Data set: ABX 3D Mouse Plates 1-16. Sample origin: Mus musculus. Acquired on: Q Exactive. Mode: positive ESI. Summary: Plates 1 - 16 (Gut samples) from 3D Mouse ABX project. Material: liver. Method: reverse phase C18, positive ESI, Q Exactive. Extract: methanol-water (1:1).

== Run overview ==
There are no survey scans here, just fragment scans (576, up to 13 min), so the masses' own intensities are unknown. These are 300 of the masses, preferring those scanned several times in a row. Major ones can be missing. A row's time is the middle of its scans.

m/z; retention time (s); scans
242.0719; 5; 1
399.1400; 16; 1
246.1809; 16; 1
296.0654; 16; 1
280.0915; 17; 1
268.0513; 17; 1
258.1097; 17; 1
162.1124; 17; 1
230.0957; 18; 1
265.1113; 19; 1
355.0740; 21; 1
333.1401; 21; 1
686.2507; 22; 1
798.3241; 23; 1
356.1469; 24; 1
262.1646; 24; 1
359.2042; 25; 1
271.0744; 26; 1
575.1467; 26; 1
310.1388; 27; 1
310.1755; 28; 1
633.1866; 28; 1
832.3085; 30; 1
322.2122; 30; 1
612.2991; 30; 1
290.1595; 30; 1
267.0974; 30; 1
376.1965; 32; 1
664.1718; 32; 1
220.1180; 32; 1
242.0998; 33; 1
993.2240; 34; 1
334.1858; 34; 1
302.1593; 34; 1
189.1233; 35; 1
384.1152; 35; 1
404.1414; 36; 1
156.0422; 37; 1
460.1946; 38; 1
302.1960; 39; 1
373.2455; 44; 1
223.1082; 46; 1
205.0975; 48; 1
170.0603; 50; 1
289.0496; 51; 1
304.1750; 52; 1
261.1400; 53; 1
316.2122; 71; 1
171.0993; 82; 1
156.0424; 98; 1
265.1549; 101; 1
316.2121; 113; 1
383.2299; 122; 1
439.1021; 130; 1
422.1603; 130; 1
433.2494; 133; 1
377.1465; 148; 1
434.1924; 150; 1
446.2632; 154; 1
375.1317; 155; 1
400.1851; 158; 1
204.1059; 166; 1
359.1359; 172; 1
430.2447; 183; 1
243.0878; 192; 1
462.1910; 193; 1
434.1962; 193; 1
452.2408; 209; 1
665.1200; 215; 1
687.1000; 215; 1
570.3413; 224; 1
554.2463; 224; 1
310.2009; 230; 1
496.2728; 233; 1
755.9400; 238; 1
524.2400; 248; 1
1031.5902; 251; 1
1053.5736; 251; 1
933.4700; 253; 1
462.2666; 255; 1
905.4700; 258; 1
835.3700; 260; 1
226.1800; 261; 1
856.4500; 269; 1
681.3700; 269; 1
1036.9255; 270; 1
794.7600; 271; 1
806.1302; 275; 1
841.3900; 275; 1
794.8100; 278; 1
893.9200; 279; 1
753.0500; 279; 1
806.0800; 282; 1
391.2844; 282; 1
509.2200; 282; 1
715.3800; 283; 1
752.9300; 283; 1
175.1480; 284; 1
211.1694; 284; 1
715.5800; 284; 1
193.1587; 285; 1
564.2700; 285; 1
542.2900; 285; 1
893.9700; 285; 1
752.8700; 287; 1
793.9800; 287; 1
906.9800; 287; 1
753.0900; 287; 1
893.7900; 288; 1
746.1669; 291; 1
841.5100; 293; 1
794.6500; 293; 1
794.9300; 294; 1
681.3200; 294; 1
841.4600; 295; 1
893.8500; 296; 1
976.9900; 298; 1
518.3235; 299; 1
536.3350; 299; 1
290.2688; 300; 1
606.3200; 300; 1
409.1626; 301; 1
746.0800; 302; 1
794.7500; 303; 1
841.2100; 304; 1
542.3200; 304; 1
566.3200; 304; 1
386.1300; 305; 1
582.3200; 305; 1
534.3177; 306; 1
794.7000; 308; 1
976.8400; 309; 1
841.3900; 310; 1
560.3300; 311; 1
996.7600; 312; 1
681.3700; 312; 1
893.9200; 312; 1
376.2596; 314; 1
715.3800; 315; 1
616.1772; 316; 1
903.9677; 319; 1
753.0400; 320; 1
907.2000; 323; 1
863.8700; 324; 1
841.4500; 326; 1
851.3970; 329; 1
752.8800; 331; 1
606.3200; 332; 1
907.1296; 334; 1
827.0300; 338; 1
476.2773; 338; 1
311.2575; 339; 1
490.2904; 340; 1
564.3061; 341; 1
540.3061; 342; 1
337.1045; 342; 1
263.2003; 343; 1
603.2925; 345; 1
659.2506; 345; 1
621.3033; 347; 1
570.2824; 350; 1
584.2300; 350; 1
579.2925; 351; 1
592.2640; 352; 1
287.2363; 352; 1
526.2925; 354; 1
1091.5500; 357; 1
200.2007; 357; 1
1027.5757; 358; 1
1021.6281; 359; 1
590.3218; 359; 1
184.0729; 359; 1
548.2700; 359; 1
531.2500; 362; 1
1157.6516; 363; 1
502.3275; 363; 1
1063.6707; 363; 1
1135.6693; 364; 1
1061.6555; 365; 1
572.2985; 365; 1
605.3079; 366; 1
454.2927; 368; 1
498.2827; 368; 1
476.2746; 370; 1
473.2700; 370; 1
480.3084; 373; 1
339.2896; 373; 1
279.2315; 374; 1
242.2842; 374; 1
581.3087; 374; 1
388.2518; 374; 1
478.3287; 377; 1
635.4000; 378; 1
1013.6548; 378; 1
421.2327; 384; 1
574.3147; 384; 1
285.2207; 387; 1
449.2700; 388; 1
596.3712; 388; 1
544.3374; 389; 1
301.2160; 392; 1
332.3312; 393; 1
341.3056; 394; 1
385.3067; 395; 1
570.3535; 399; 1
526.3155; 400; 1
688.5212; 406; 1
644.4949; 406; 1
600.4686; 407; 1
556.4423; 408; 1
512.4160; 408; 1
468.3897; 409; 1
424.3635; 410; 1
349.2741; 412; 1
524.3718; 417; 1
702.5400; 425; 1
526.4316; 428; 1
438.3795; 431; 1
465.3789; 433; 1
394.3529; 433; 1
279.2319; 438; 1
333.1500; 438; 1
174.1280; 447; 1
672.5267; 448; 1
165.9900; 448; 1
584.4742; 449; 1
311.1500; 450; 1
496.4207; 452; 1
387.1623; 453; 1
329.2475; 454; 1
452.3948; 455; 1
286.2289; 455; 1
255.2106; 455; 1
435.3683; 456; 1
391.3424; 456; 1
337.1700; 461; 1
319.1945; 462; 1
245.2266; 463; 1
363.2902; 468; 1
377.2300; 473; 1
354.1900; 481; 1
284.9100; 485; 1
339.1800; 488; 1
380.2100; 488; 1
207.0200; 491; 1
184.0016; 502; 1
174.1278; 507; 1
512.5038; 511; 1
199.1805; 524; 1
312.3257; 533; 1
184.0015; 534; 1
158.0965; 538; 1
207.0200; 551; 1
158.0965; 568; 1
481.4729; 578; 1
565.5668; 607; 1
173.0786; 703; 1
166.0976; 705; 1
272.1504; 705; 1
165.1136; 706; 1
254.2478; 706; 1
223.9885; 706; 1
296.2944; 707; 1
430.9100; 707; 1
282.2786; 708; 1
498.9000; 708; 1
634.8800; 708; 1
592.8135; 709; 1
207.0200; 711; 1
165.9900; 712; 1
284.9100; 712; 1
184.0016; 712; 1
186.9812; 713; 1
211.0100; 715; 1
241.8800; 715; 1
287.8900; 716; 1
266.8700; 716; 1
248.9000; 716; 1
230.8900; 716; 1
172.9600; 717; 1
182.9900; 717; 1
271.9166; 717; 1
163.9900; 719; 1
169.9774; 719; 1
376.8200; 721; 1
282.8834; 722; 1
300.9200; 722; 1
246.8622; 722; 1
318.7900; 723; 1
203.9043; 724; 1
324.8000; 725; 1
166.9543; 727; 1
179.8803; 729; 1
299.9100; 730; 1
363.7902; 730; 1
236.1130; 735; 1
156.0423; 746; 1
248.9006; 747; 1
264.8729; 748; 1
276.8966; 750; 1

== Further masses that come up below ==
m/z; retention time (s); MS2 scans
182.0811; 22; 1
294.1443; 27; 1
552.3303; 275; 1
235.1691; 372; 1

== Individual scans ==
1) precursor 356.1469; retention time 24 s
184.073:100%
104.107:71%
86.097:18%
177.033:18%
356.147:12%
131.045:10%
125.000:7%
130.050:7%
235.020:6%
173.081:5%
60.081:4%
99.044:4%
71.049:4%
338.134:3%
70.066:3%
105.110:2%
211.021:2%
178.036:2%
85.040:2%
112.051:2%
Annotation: A weak lead: LPC 5:1;O, C13H26NO8P, [M+H]+. (p = 0.82).
Assigned peaks:
- 356.147 = C13H27NO8P+ (precursor)
- 184.073 = C5H15NO4P+
- 173.081 = C8H13O4+
- 130.050 = C5H8NO3+
- 125.000 = C2H6O4P+
- 104.107 = C5H14NO+
- 86.097 = C5H12N+
- 60.081 = C3H10N+

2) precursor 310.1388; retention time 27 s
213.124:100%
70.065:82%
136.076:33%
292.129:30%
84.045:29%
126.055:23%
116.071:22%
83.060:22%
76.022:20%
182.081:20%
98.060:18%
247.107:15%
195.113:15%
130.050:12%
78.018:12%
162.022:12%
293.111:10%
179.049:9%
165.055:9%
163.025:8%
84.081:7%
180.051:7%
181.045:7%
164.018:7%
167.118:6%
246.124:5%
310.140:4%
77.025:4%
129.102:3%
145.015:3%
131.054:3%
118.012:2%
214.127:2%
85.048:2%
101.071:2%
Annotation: [M+H]+ of C14H19N3O5; a weak lead is Gln-Tyr, NC(=O)CCC(N)C(=O)NC(Cc1ccc(O)cc1)C(=O)O or something close to it. (p = 0.51). Likely class: Carboxylic acids and derivatives.
Assigned peaks:
- 310.140 = C14H20N3O5+ (precursor)
- 292.129 = C14H18N3O4+
- 247.107 = C13H15N2O3+
- 246.124 = C13H16N3O2+
- 213.124 = C10H17N2O3+
- 195.113 = C10H15N2O2+
- 182.081 = C9H12NO3+
- 179.049 = C13H7O+
- 167.118 = C9H15N2O+
- 165.055 = C9H9O3+
- 136.076 = C8H10NO+
- 130.050 = C5H8NO3+
- 126.055 = C6H8NO2+
- 116.071 = C5H10NO2+
- 98.060 = C5H8NO+
- 84.081 = C5H10N+
- 84.045 = C4H6NO+
- 83.060 = C4H7N2+
- 70.065 = C4H8N+

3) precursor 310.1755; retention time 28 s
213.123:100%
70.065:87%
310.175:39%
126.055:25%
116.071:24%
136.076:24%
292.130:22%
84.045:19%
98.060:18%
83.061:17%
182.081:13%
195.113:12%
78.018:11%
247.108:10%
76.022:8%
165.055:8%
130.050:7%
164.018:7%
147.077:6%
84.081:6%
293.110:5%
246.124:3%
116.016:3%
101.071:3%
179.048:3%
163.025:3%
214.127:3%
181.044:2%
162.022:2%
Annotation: [M+H]+ of C15H23N3O4; probably Pro-Pro-Pro, O=C(O)C1CCCN1C(=O)C1CCCN1C(=O)C1CCCN1 or a near isomer. (p = 0.74).
Assigned peaks:
- 310.175 = C15H24N3O4+ (precursor)
- 247.108 = C13H15N2O3+
- 213.123 = C10H17N2O3+
- 195.113 = C10H15N2O2+
- 182.081 = C9H12NO3+
- 165.055 = C9H9O3+
- 147.077 = C5H11N2O3+
- 136.076 = C8H10NO+
- 130.050 = C5H8NO3+
- 126.055 = C6H8NO2+
- 116.071 = C5H10NO2+
- 98.060 = C5H8NO+
- 84.081 = C5H10N+
- 84.045 = C4H6NO+
- 83.061 = C4H7N2+
- 70.065 = C4H8N+

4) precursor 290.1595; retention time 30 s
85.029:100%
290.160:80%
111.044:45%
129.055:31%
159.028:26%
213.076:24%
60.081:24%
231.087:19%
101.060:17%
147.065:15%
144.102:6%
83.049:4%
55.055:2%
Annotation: [M+H]+ of CAR 6:1;O2, C13H23NO6; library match, given at the level the spectrum supports.
Assigned peaks:
- 290.160 = C13H24NO6+ (precursor)
- 231.087 = C10H15O6+
- 213.076 = C10H13O5+
- 144.102 = C7H14NO2+
- 129.055 = C6H9O3+
- 111.044 = C6H7O2+
- 101.060 = C5H9O2+
- 85.029 = C4H5O2+
- 83.049 = C5H7O+
- 60.081 = C3H10N+
- 55.055 = C4H7+

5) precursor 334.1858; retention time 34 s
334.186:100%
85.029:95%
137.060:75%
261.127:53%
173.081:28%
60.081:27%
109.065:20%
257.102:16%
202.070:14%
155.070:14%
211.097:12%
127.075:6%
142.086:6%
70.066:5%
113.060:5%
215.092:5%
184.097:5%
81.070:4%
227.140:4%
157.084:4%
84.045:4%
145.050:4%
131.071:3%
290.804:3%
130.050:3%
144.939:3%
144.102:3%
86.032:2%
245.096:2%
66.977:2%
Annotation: Probably CAR 8:1;O3, C15H27NO7, as [M+H]+. (p = 0.85).
Assigned peaks:
- 334.186 = C15H28NO7+ (precursor)
- 257.102 = C12H17O6+
- 215.092 = C10H15O5+
- 202.070 = C8H12NO5+
- 184.097 = C9H14NO3+
- 173.081 = C8H13O4+
- 155.070 = C8H11O3+
- 145.050 = C6H9O4+
- 142.086 = C7H12NO2+
- 137.060 = C8H9O2+
- 127.075 = C7H11O2+
- 113.060 = C6H9O2+
- 109.065 = C7H9O+
- 85.029 = C4H5O2+
- 84.045 = C4H6NO+
- 81.070 = C6H9+
- 70.066 = C4H8N+
- 60.081 = C3H10N+

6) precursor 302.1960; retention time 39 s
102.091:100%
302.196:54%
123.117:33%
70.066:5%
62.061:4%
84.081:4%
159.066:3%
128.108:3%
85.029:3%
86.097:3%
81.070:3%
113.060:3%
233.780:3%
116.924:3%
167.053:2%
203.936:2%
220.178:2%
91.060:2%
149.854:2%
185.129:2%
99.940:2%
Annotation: Tentatively CC1(C)CC(OC(=O)CCC(=O)O)CC(C)(C)N1CCO (C15H27NO5, [M+H]+). (p = 0.63).
Assigned peaks:
- 302.196 = C15H28NO5+ (precursor)
- 123.117 = C9H15+
- 102.091 = C5H12NO+
- 70.066 = C4H8N+
Ranked candidates for C15H27NO5 [M+H]+:
- CC1(C)CC(OC(=O)CCC(=O)O)CC(C)(C)N1CCO 0.63
- CC1(C)CC(O)CC(C)(C)N1CCOC(=O)CCC(=O)O 0.05
- CCON1C(C)(C)CC(OC(=O)CCC(=O)O)CC1(C)C 0.04
- CC(O)N1C(C)(C)CC(OC(=O)CCC(=O)O)CC1(C)C 0.03
- something else 0.25

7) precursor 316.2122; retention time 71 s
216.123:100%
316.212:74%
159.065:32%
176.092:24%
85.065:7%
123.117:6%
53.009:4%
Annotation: Tentatively COC(=O)CCC(=O)OCCN1C(C)(C)CC(O)CC1(C)C (C16H29NO5, [M+H]+). (p = 0.64).
Assigned peaks:
- 316.212 = C16H30NO5+ (precursor)
- 216.123 = C10H18NO4+
- 176.092 = C7H14NO4+
- 159.065 = C7H11O4+
- 123.117 = C9H15+
- 85.065 = C5H9O+
Ranked candidates for C16H29NO5 [M+H]+:
- COC(=O)CCC(=O)OCCN1C(C)(C)CC(O)CC1(C)C 0.64
- C=C(CC(=O)OC)OOCCN1C(C)(C)CC(O)CC1(C)C 0.06
- COC(=O)CCC(=O)OCCN1C(C)(C)CCC(O)C1(C)C 0.03
- something else 0.27

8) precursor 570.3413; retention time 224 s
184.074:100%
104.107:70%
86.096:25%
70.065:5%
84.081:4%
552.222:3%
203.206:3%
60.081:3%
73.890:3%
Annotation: A weak lead: LPC 18:1;O3, C26H52NO10P, [M+H]+. (p = 0.94).
Assigned peaks:
- 184.074 = C5H15NO4P+
- 104.107 = C5H14NO+
- 86.096 = C5H12N+
- 84.081 = C5H10N+
- 70.065 = C4H8N+

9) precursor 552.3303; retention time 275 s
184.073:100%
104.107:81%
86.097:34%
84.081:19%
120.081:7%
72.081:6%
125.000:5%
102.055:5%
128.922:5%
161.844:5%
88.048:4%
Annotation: A weak lead: LPC 18:2;O2, C26H50NO9P, [M+H]+. (p = 0.89).
Assigned peaks:
- 184.073 = C5H15NO4P+
- 125.000 = C2H6O4P+
- 120.081 = C8H10N+
- 104.107 = C5H14NO+
- 102.055 = C4H8NO2+
- 86.097 = C5H12N+
- 84.081 = C5H10N+
- 72.081 = C4H10N+

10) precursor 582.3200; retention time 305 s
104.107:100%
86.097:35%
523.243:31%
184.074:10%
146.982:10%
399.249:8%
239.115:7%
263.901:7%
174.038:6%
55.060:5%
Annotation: A weak lead: PC 20:3, C28H50NO8P, [M+Na]+. (p = 0.58).
Assigned peaks:
- 523.243 = C25H41NaO8P+
- 399.249 = C23H36NaO4+
- 174.038 = C4H9NNaO5+
- 146.982 = C2H5NaO4P+
- 104.107 = C5H14NO+
- 86.097 = C5H12N+

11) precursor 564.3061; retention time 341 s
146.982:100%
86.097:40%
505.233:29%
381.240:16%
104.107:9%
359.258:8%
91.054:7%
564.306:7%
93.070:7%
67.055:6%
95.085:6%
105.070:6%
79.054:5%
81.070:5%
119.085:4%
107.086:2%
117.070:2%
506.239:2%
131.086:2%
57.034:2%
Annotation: Probably LPC 20:5, C28H48NO7P, as [M+Na]+. (p = 0.81).
Assigned peaks:
- 564.306 = C28H48NNaO7P+ (precursor)
- 505.233 = C25H39NaO7P+
- 359.258 = C23H35O3+
- 146.982 = C2H5NaO4P+
- 119.085 = C9H11+
- 105.070 = C8H9+
- 104.107 = C5H14NO+
- 95.085 = C7H11+
- 93.070 = C7H9+
- 91.054 = C7H7+
- 86.097 = C5H12N+
- 81.070 = C6H9+
- 79.054 = C6H7+
- 67.055 = C5H7+

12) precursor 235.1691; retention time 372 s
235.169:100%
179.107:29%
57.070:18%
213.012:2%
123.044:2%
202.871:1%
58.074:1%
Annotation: Likely 3,5-Ditert-butyl-4-hydroxybenzaldehyde, CC(C)(C)c1cc(C=O)cc(C(C)(C)C)c1O (C15H22O2, [M+H]+). (p = 0.88).
Assigned peaks:
- 235.169 = C15H23O2+ (precursor)
- 179.107 = C11H15O2+ (*c1cc(C=O)cc(C(C)(C)C)c1O)
- 123.044 = C7H7O2+
- 57.070 = C4H9+ (*C(C)(C)C)
Ranked candidates for C15H22O2 [M+H]+:
- 3,5-Ditert-butyl-4-hydroxybenzaldehyde, CC(C)(C)c1cc(C=O)cc(C(C)(C)C)c1O 0.88
- 3,5-Di-tert-butylsalicylaldehyde, CC(C)(C)c1cc(C=O)c(O)c(C(C)(C)C)c1 0.06
- something else 0.06

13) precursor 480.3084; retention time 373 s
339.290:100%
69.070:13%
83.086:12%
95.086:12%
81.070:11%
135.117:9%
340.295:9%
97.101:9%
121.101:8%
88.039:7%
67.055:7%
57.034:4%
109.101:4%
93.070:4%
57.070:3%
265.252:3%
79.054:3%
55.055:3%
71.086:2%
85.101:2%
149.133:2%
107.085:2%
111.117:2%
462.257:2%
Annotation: Fragments are those of a lysophosphatidylethanolamine. Mass fits LPE 18:1, C23H46NO7P, as [M+H]+. The chain is known only by its carbons and double bonds.
Assigned peaks:
- 339.290 = C21H39O3+
- 135.117 = C10H15+
- 121.101 = C9H13+
- 109.101 = C8H13+
- 97.101 = C7H13+
- 95.086 = C7H11+
- 93.070 = C7H9+
- 88.039 = C3H6NO2+
- 83.086 = C6H11+
- 81.070 = C6H9+
- 69.070 = C5H9+
- 67.055 = C5H7+
- 57.034 = C3H5O+

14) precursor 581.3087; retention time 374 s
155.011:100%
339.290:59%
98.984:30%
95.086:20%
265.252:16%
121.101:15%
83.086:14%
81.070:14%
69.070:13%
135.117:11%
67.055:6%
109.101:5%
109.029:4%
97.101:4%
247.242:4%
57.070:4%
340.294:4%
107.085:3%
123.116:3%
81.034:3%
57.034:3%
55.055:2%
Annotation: A weak lead: LPI 18:1, C27H51O12P, [M+H-H2O]+. (p = 0.55).
Assigned peaks:
- 339.290 = C21H39O3+
- 265.252 = C18H33O+
- 155.011 = C3H8O5P+
- 135.117 = C10H15+
- 121.101 = C9H13+
- 109.101 = C8H13+
- 109.029 = C6H5O2+
- 98.984 = H4O4P+
- 97.101 = C7H13+
- 95.086 = C7H11+
- 83.086 = C6H11+
- 81.070 = C6H9+
- 69.070 = C5H9+
- 67.055 = C5H7+

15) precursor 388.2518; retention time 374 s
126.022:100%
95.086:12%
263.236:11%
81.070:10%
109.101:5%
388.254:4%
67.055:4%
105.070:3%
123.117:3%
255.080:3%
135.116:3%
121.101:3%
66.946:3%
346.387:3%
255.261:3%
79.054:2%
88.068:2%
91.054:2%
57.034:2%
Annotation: Probably FA 18:2 amide of taurine, C20H37NO4S, as [M+H]+. (p = 0.81).
Assigned peaks:
- 388.254 = C20H38NO4S+ (precursor)
- 263.236 = C18H31O+
- 126.022 = C2H8NO3S+
- 109.101 = C8H13+
- 95.086 = C7H11+
- 81.070 = C6H9+

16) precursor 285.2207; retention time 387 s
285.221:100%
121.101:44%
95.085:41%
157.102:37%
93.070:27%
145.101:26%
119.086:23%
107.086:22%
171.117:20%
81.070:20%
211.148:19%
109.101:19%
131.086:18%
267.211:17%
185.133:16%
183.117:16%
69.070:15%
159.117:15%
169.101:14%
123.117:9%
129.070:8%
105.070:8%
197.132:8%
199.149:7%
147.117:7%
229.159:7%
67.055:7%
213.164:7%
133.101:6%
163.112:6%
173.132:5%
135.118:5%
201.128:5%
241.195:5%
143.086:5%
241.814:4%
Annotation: A weak lead: FA 20:5, C20H30O2, [M+H-H2O]+. (p = 0.50).
Assigned peaks:
- 285.221 = C20H29O+ (precursor)
- 267.211 = C20H27+
- 241.195 = C18H25+
- 229.159 = C16H21O+
- 213.164 = C16H21+
- 211.148 = C16H19+
- 201.128 = C14H17O+
- 199.149 = C15H19+
- 197.132 = C15H17+
- 185.133 = C14H17+
- 183.117 = C14H15+
- 173.132 = C13H17+
- 171.117 = C13H15+
- 169.101 = C13H13+
- 163.112 = C11H15O+
- 159.117 = C12H15+
- 157.102 = C12H13+
- 147.117 = C11H15+
- 145.101 = C11H13+
- 143.086 = C11H11+
- 135.118 = C10H15+
- 133.101 = C10H13+
- 131.086 = C10H11+
- 129.070 = C10H9+
- 123.117 = C9H15+
- 121.101 = C9H13+
- 119.086 = C9H11+
- 109.101 = C8H13+
- 107.086 = C8H11+
- 105.070 = C8H9+
- 95.085 = C7H11+
- 93.070 = C7H9+
- 81.070 = C6H9+
- 69.070 = C5H9+
- 67.055 = C5H7+

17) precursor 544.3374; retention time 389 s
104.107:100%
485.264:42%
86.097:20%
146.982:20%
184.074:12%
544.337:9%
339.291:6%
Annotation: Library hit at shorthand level: LPC 18:1 | C26H52NO7P | [M+Na]+. The chain is known only by its carbons and double bonds.
Assigned peaks:
- 544.337 = C26H52NNaO7P+ (precursor)
- 485.264 = C23H43NaO7P+
- 339.291 = C21H39O3+
- 146.982 = C2H5NaO4P+
- 104.107 = C5H14NO+
- 86.097 = C5H12N+

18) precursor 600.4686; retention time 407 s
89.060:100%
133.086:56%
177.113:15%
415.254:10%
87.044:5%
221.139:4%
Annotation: [M+NH4]+ of C30H62O10; probably Polidocanol, CCCCCCCCCCCCOCCOCCOCCOCCOCCOCCOCCOCCOCCO or a near isomer. (p = 0.87). Likely class: Organooxygen compounds.
Assigned peaks:
- 415.254 = C18H39O10+
- 177.113 = C8H17O4+
- 133.086 = C6H13O3+
- 89.060 = C4H9O2+
- 87.044 = C4H7O2+

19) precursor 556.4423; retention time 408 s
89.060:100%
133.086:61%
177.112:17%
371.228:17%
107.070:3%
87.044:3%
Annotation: [M+NH4]+ of C28H58O9; probably Octaethylene glycol monododecyl ether, CCCCCCCCCCCCOCCOCCOCCOCCOCCOCCOCCOCCO or a near isomer. (p = 0.75). Likely class: Organooxygen compounds.
Assigned peaks:
- 371.228 = C16H35O9+
- 177.112 = C8H17O4+
- 133.086 = C6H13O3+
- 89.060 = C4H9O2+

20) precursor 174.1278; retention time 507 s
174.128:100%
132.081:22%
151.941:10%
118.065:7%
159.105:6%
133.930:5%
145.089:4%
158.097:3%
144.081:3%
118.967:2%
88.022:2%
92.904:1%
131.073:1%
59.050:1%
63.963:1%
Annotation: Likely 2,2,4-Trimethyl-1,2-dihydroquinoline, CC1=CC(C)(C)Nc2ccccc21 (C12H15N, [M+H]+). (p = 0.80).
Assigned peaks:
- 174.128 = C12H16N+ (precursor)
- 159.105 = C11H13N+•
- 158.097 = C11H12N+
- 145.089 = C10H11N+•
- 144.081 = C10H10N+
- 132.081 = C9H10N+
- 118.065 = C8H8N+
Ranked candidates for C12H15N [M+H]+:
- 2,2,4-Trimethyl-1,2-dihydroquinoline, CC1=CC(C)(C)Nc2ccccc21 0.80
- something else 0.20

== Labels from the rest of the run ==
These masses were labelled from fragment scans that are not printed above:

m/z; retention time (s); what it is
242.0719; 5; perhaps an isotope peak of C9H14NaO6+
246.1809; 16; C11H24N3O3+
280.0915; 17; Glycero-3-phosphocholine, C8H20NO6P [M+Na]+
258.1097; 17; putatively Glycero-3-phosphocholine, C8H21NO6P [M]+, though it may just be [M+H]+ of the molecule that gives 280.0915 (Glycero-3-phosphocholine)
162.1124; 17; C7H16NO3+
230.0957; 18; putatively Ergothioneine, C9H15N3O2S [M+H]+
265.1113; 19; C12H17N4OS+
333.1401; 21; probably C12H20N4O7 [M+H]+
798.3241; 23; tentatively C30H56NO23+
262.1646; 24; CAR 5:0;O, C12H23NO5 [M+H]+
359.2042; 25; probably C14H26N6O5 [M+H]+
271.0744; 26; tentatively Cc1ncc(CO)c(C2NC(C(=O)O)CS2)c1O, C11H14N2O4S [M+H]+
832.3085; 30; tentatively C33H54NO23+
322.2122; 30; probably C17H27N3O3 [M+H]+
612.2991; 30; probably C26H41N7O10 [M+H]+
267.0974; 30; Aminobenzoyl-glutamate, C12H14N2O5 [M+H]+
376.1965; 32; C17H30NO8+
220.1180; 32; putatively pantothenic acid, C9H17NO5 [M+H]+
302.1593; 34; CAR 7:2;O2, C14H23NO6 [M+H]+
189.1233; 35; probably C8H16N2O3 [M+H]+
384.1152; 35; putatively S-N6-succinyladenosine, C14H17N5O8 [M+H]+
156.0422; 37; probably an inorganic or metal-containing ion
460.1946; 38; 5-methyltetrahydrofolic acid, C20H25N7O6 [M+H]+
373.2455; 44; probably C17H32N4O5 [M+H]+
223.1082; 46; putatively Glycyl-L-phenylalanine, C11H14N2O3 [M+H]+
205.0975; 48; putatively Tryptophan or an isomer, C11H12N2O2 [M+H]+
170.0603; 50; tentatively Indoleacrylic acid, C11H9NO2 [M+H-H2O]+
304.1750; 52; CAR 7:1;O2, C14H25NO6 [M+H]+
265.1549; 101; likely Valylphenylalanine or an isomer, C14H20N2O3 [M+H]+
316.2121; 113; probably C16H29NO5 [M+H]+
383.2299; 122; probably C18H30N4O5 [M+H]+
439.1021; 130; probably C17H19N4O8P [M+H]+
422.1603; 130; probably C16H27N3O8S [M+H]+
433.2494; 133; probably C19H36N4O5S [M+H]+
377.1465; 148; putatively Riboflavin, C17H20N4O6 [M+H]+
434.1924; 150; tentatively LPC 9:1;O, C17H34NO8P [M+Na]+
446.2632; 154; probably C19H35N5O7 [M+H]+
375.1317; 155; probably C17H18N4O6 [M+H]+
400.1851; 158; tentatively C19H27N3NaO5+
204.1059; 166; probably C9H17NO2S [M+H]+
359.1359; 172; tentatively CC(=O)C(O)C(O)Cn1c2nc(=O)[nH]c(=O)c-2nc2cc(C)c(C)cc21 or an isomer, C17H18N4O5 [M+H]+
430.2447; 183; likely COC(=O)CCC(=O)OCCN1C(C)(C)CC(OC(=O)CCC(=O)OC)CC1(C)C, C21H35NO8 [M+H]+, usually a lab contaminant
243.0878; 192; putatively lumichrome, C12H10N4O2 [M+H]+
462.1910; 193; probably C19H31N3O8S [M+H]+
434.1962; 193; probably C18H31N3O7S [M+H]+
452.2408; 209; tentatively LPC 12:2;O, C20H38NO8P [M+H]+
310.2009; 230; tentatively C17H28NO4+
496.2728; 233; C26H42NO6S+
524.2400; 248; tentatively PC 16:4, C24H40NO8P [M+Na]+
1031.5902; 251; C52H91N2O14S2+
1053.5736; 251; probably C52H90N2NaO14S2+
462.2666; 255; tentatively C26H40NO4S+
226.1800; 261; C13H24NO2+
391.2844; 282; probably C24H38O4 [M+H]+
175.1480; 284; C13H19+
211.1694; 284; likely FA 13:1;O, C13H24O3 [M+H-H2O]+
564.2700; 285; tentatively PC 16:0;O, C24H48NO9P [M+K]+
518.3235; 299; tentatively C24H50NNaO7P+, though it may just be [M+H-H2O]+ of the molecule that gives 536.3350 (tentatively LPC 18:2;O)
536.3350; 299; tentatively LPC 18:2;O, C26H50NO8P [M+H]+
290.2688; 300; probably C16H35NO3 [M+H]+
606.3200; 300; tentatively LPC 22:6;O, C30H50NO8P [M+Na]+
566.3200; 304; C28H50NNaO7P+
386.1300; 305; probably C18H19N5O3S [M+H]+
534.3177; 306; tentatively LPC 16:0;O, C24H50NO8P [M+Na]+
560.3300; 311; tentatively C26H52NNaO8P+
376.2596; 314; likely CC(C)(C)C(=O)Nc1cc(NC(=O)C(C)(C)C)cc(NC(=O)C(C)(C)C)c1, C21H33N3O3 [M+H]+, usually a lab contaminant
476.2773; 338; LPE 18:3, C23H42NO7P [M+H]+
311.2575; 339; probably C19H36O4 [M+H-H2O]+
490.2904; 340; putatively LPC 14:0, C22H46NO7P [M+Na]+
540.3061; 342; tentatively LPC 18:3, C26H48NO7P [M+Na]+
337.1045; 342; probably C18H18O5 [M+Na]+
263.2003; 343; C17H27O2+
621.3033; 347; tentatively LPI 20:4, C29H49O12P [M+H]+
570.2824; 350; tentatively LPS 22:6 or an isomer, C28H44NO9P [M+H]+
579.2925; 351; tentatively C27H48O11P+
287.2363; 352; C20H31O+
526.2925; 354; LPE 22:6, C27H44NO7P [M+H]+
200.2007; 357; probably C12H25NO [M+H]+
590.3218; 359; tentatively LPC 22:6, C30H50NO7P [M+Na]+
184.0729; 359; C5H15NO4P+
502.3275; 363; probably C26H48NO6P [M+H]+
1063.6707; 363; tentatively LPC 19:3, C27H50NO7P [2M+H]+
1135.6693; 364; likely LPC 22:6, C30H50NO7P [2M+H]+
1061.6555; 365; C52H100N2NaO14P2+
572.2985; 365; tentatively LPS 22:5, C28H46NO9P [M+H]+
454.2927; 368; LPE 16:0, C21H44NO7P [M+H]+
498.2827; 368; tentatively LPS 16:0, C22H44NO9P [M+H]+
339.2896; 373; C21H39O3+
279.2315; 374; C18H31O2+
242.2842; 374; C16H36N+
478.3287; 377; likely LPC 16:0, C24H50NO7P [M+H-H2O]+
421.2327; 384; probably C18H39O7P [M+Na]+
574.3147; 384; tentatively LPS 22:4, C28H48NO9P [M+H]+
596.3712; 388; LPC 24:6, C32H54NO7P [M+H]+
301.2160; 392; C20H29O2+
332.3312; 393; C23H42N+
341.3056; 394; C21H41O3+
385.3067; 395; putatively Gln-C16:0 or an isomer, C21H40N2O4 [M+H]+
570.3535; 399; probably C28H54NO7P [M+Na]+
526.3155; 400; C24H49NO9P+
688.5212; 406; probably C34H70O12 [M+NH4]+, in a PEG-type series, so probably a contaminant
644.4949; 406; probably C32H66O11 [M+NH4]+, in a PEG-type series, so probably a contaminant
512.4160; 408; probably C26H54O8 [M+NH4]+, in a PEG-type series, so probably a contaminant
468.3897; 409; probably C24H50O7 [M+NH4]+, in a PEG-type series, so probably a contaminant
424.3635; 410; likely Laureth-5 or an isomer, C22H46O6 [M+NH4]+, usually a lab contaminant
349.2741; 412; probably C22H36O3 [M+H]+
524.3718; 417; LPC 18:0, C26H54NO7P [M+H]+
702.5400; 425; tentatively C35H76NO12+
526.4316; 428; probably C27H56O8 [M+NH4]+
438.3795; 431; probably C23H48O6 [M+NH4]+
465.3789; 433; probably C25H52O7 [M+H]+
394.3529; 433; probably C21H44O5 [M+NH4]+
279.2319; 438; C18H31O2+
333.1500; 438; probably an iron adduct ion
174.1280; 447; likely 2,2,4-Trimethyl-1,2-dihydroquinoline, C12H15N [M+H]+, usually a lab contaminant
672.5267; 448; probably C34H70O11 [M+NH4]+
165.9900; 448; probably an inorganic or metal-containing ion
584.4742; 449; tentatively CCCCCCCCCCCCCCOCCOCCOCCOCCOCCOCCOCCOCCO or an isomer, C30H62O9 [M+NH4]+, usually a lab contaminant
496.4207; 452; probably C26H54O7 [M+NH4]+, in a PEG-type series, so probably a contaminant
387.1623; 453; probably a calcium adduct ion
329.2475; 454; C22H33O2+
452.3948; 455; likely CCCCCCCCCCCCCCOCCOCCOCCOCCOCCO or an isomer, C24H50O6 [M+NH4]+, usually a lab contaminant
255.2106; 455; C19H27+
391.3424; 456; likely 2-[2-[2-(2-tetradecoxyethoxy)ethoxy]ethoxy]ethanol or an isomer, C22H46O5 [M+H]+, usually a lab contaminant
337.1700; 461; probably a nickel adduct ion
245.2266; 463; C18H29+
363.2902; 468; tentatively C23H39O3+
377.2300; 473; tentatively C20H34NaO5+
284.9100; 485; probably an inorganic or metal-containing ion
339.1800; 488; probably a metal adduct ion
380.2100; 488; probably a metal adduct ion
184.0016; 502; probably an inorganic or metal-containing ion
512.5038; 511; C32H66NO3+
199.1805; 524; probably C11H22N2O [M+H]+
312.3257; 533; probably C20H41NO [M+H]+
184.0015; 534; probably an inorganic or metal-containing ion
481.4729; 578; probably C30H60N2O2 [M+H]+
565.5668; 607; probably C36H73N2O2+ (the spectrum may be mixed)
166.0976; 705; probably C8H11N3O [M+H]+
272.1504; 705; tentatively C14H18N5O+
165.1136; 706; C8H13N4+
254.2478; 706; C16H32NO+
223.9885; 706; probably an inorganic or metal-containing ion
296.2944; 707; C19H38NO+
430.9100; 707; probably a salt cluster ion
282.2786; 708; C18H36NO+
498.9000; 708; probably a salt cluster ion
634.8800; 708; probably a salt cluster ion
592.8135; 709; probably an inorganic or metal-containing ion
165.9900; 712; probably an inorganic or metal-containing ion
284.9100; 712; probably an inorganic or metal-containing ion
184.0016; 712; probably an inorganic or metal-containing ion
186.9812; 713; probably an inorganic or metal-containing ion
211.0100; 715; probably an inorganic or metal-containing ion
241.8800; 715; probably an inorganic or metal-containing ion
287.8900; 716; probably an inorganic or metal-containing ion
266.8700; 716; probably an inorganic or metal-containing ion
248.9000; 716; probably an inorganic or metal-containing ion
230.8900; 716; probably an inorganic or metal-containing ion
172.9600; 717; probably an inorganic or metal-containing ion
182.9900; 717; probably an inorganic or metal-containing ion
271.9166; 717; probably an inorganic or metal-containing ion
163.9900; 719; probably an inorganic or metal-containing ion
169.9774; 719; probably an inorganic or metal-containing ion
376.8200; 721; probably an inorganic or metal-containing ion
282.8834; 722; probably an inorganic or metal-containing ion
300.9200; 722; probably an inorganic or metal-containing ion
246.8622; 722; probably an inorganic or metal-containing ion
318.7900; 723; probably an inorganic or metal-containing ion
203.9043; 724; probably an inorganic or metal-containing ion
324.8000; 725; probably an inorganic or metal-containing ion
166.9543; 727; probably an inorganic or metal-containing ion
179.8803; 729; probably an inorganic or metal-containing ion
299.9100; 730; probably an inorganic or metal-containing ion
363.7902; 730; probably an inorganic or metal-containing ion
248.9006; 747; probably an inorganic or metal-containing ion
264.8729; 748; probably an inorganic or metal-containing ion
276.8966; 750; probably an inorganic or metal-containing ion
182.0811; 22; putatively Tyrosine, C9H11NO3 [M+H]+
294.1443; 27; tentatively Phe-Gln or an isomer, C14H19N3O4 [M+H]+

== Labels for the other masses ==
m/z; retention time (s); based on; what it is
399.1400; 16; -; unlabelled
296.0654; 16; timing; probably [M+K]+ of the molecule that gives 280.0915 (Glycero-3-phosphocholine)
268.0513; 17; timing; probably [M+K]+ of the molecule that gives 230.0957 (putatively Ergothioneine)
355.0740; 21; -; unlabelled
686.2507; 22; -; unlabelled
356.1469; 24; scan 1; tentatively LPC 5:1;O, C13H26NO8P [M+H]+
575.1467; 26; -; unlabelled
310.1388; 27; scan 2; tentatively Gln-Tyr or an isomer, C14H19N3O5 [M+H]+
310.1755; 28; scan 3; likely Pro-Pro-Pro or an isomer, C15H23N3O4 [M+H]+
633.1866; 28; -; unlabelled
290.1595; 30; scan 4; putatively CAR 6:1;O2, C13H23NO6 [M+H]+
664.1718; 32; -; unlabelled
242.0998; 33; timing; probably [M+Na]+ of the molecule that gives 220.1180 (putatively pantothenic acid)
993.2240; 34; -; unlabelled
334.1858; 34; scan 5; likely CAR 8:1;O3, C15H27NO7 [M+H]+
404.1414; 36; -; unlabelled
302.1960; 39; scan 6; tentatively CC1(C)CC(OC(=O)CCC(=O)O)CC(C)(C)N1CCO, C15H27NO5 [M+H]+, usually a lab contaminant
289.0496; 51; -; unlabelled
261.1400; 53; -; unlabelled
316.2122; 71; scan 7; tentatively COC(=O)CCC(=O)OCCN1C(C)(C)CC(O)CC1(C)C, C16H29NO5 [M+H]+, usually a lab contaminant
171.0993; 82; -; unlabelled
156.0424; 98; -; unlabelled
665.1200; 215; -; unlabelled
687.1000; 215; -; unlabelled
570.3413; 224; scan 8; tentatively LPC 18:1;O3, C26H52NO10P [M+H]+
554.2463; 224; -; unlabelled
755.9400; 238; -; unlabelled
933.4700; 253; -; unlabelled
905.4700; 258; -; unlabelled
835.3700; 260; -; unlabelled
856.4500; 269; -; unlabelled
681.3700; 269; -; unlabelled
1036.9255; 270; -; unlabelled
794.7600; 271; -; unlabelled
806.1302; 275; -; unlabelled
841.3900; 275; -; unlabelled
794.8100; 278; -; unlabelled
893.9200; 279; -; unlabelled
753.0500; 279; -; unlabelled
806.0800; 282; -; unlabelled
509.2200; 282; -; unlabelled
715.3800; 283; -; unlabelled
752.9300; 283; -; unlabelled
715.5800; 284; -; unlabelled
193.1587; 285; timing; probably [M+H-2H2O]+ of the molecule that gives 211.1694 (likely FA 13:1;O)
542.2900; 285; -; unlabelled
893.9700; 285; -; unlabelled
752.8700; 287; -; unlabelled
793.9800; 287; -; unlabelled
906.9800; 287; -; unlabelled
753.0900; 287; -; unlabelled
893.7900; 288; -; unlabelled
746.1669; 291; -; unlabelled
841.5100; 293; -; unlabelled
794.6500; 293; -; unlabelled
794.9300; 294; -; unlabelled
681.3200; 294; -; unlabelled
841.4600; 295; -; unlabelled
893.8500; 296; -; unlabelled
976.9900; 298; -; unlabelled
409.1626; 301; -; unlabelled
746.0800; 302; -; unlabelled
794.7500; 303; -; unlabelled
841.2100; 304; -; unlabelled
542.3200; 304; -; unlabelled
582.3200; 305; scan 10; tentatively PC 20:3, C28H50NO8P [M+Na]+
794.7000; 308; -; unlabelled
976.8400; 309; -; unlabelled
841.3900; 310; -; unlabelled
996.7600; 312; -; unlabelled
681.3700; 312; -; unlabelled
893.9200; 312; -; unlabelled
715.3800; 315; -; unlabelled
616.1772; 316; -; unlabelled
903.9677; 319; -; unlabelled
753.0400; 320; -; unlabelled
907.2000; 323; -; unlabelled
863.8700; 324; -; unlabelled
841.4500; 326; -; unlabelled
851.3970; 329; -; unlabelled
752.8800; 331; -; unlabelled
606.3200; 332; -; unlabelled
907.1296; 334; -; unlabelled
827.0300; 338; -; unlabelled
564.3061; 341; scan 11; likely LPC 20:5, C28H48NO7P [M+Na]+
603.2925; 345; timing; probably [M+H-H2O]+ of the molecule that gives 621.3033 (tentatively LPI 20:4)
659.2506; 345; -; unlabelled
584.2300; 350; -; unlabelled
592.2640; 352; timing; probably [M+Na]+ of the molecule that gives 570.2824 (tentatively LPS 22:6 or an isomer)
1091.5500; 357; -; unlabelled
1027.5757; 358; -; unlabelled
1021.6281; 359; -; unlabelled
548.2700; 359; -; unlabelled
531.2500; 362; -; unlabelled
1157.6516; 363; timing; probably [2M+Na]+ of the molecule that gives 1135.6693 (likely LPC 22:6)
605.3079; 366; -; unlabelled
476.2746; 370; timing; probably [M+Na]+ of the molecule that gives 454.2927 (LPE 16:0)
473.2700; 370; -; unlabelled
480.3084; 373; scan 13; LPE 18:1, C23H46NO7P [M+H]+
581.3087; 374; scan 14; tentatively LPI 18:1, C27H51O12P [M+H-H2O]+
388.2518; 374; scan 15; likely FA 18:2 amide of taurine, C20H37NO4S [M+H]+
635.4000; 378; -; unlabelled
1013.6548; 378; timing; probably [2M+Na]+ of the molecule that gives 478.3287 (likely LPC 16:0)
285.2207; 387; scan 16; tentatively FA 20:5, C20H30O2 [M+H-H2O]+
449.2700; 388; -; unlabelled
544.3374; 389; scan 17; putatively LPC 18:1, C26H52NO7P [M+Na]+
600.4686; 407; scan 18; likely Polidocanol or an isomer, C30H62O10 [M+NH4]+, usually a lab contaminant
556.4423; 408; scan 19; likely Octaethylene glycol monododecyl ether or an isomer, C28H58O9 [M+NH4]+, usually a lab contaminant
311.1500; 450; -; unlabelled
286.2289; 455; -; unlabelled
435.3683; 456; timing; probably [M+H]+ of the molecule that gives 452.3948 (likely CCCCCCCCCCCCCCOCCOCCOCCOCCOCCO or an isomer), usually a lab contaminant
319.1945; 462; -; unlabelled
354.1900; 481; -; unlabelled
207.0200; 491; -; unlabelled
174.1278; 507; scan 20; likely 2,2,4-Trimethyl-1,2-dihydroquinoline, C12H15N [M+H]+, usually a lab contaminant
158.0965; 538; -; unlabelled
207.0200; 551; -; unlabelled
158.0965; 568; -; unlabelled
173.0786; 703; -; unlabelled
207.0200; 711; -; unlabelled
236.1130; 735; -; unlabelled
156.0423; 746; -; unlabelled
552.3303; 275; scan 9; tentatively LPC 18:2;O2, C26H50NO9P [M+H]+
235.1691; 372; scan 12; likely 3,5-Ditert-butyl-4-hydroxybenzaldehyde, C15H22O2 [M+H]+, usually a lab contaminant

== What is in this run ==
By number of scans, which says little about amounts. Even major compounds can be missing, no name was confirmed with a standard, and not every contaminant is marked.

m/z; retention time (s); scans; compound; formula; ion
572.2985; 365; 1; tentatively LPS 22:5; C28H46NO9P; [M+H]+
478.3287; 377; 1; likely LPC 16:0; C24H50NO7P; [M+H-H2O]+
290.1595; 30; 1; putatively CAR 6:1;O2; C13H23NO6; [M+H]+
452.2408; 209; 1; tentatively LPC 12:2;O; C20H38NO8P; [M+H]+
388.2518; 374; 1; likely FA 18:2 amide of taurine; C20H37NO4S; [M+H]+
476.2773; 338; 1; LPE 18:3; C23H42NO7P; [M+H]+
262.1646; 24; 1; CAR 5:0;O; C12H23NO5; [M+H]+
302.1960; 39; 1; tentatively CC1(C)CC(OC(=O)CCC(=O)O)CC(C)(C)N1CCO, usually a lab contaminant; C15H27NO5; [M+H]+
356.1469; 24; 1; tentatively LPC 5:1;O; C13H26NO8P; [M+H]+
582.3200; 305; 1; tentatively PC 20:3; C28H50NO8P; [M+Na]+
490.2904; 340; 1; putatively LPC 14:0; C22H46NO7P; [M+Na]+
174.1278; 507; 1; likely 2,2,4-Trimethyl-1,2-dihydroquinoline, usually a lab contaminant; C12H15N; [M+H]+
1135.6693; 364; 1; likely LPC 22:6; C30H50NO7P; [2M+H]+
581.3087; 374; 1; tentatively LPI 18:1; C27H51O12P; [M+H-H2O]+
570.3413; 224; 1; tentatively LPC 18:1;O3; C26H52NO10P; [M+H]+
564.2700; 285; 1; tentatively PC 16:0;O; C24H48NO9P; [M+K]+
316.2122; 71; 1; tentatively COC(=O)CCC(=O)OCCN1C(C)(C)CC(O)CC1(C)C, usually a lab contaminant; C16H29NO5; [M+H]+
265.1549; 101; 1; likely Valylphenylalanine or an isomer; C14H20N2O3; [M+H]+
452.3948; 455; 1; likely CCCCCCCCCCCCCCOCCOCCOCCOCCOCCO or an isomer, usually a lab contaminant; C24H50O6; [M+NH4]+
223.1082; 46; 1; putatively Glycyl-L-phenylalanine; C11H14N2O3; [M+H]+
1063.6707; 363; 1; tentatively LPC 19:3; C27H50NO7P; [2M+H]+
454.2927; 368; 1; LPE 16:0; C21H44NO7P; [M+H]+
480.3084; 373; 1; LPE 18:1; C23H46NO7P; [M+H]+
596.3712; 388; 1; LPC 24:6; C32H54NO7P; [M+H]+
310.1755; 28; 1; likely Pro-Pro-Pro or an isomer; C15H23N3O4; [M+H]+
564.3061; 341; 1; likely LPC 20:5; C28H48NO7P; [M+Na]+
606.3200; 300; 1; tentatively LPC 22:6;O; C30H50NO8P; [M+Na]+
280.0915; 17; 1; Glycero-3-phosphocholine; C8H20NO6P; [M+Na]+
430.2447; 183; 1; likely COC(=O)CCC(=O)OCCN1C(C)(C)CC(OC(=O)CCC(=O)OC)CC1(C)C, usually a lab contaminant; C21H35NO8; [M+H]+
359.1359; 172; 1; tentatively CC(=O)C(O)C(O)Cn1c2nc(=O)[nH]c(=O)c-2nc2cc(C)c(C)cc21 or an isomer; C17H18N4O5; [M+H]+
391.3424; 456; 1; likely 2-[2-[2-(2-tetradecoxyethoxy)ethoxy]ethoxy]ethanol or an isomer, usually a lab contaminant; C22H46O5; [M+H]+
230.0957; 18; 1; putatively Ergothioneine; C9H15N3O2S; [M+H]+
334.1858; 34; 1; likely CAR 8:1;O3; C15H27NO7; [M+H]+
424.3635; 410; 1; likely Laureth-5 or an isomer, usually a lab contaminant; C22H46O6; [M+NH4]+
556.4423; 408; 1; likely Octaethylene glycol monododecyl ether or an isomer, usually a lab contaminant; C28H58O9; [M+NH4]+
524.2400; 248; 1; tentatively PC 16:4; C24H40NO8P; [M+Na]+
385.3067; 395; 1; putatively Gln-C16:0 or an isomer; C21H40N2O4; [M+H]+
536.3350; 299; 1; tentatively LPC 18:2;O; C26H50NO8P; [M+H]+
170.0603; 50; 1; tentatively Indoleacrylic acid; C11H9NO2; [M+H-H2O]+
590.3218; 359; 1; tentatively LPC 22:6; C30H50NO7P; [M+Na]+
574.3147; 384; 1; tentatively LPS 22:4; C28H48NO9P; [M+H]+
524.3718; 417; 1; LPC 18:0; C26H54NO7P; [M+H]+
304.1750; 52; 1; CAR 7:1;O2; C14H25NO6; [M+H]+
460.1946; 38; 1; 5-methyltetrahydrofolic acid; C20H25N7O6; [M+H]+
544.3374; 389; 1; putatively LPC 18:1; C26H52NO7P; [M+Na]+
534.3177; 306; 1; tentatively LPC 16:0;O; C24H50NO8P; [M+Na]+
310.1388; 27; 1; tentatively Gln-Tyr or an isomer; C14H19N3O5; [M+H]+
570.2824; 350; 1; tentatively LPS 22:6 or an isomer; C28H44NO9P; [M+H]+
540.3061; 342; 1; tentatively LPC 18:3; C26H48NO7P; [M+Na]+
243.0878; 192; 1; putatively lumichrome; C12H10N4O2; [M+H]+
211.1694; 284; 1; likely FA 13:1;O; C13H24O3; [M+H-H2O]+
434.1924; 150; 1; tentatively LPC 9:1;O; C17H34NO8P; [M+Na]+
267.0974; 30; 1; Aminobenzoyl-glutamate; C12H14N2O5; [M+H]+
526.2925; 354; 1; LPE 22:6; C27H44NO7P; [M+H]+
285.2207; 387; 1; tentatively FA 20:5; C20H30O2; [M+H-H2O]+
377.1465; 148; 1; putatively Riboflavin; C17H20N4O6; [M+H]+
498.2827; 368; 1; tentatively LPS 16:0; C22H44NO9P; [M+H]+
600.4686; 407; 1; likely Polidocanol or an isomer, usually a lab contaminant; C30H62O10; [M+NH4]+
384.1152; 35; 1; putatively S-N6-succinyladenosine; C14H17N5O8; [M+H]+
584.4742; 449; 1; tentatively CCCCCCCCCCCCCCOCCOCCOCCOCCOCCOCCOCCOCCO or an isomer, usually a lab contaminant; C30H62O9; [M+NH4]+
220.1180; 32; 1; putatively pantothenic acid; C9H17NO5; [M+H]+
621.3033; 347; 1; tentatively LPI 20:4; C29H49O12P; [M+H]+
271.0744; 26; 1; tentatively Cc1ncc(CO)c(C2NC(C(=O)O)CS2)c1O; C11H14N2O4S; [M+H]+
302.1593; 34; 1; CAR 7:2;O2; C14H23NO6; [M+H]+
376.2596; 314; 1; likely CC(C)(C)C(=O)Nc1cc(NC(=O)C(C)(C)C)cc(NC(=O)C(C)(C)C)c1, usually a lab contaminant; C21H33N3O3; [M+H]+
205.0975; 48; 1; putatively Tryptophan or an isomer; C11H12N2O2; [M+H]+
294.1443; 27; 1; tentatively Phe-Gln or an isomer; C14H19N3O4; [M+H]+
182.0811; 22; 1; putatively Tyrosine; C9H11NO3; [M+H]+
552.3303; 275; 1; tentatively LPC 18:2;O2; C26H50NO9P; [M+H]+
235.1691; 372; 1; likely 3,5-Ditert-butyl-4-hydroxybenzaldehyde, usually a lab contaminant; C15H22O2; [M+H]+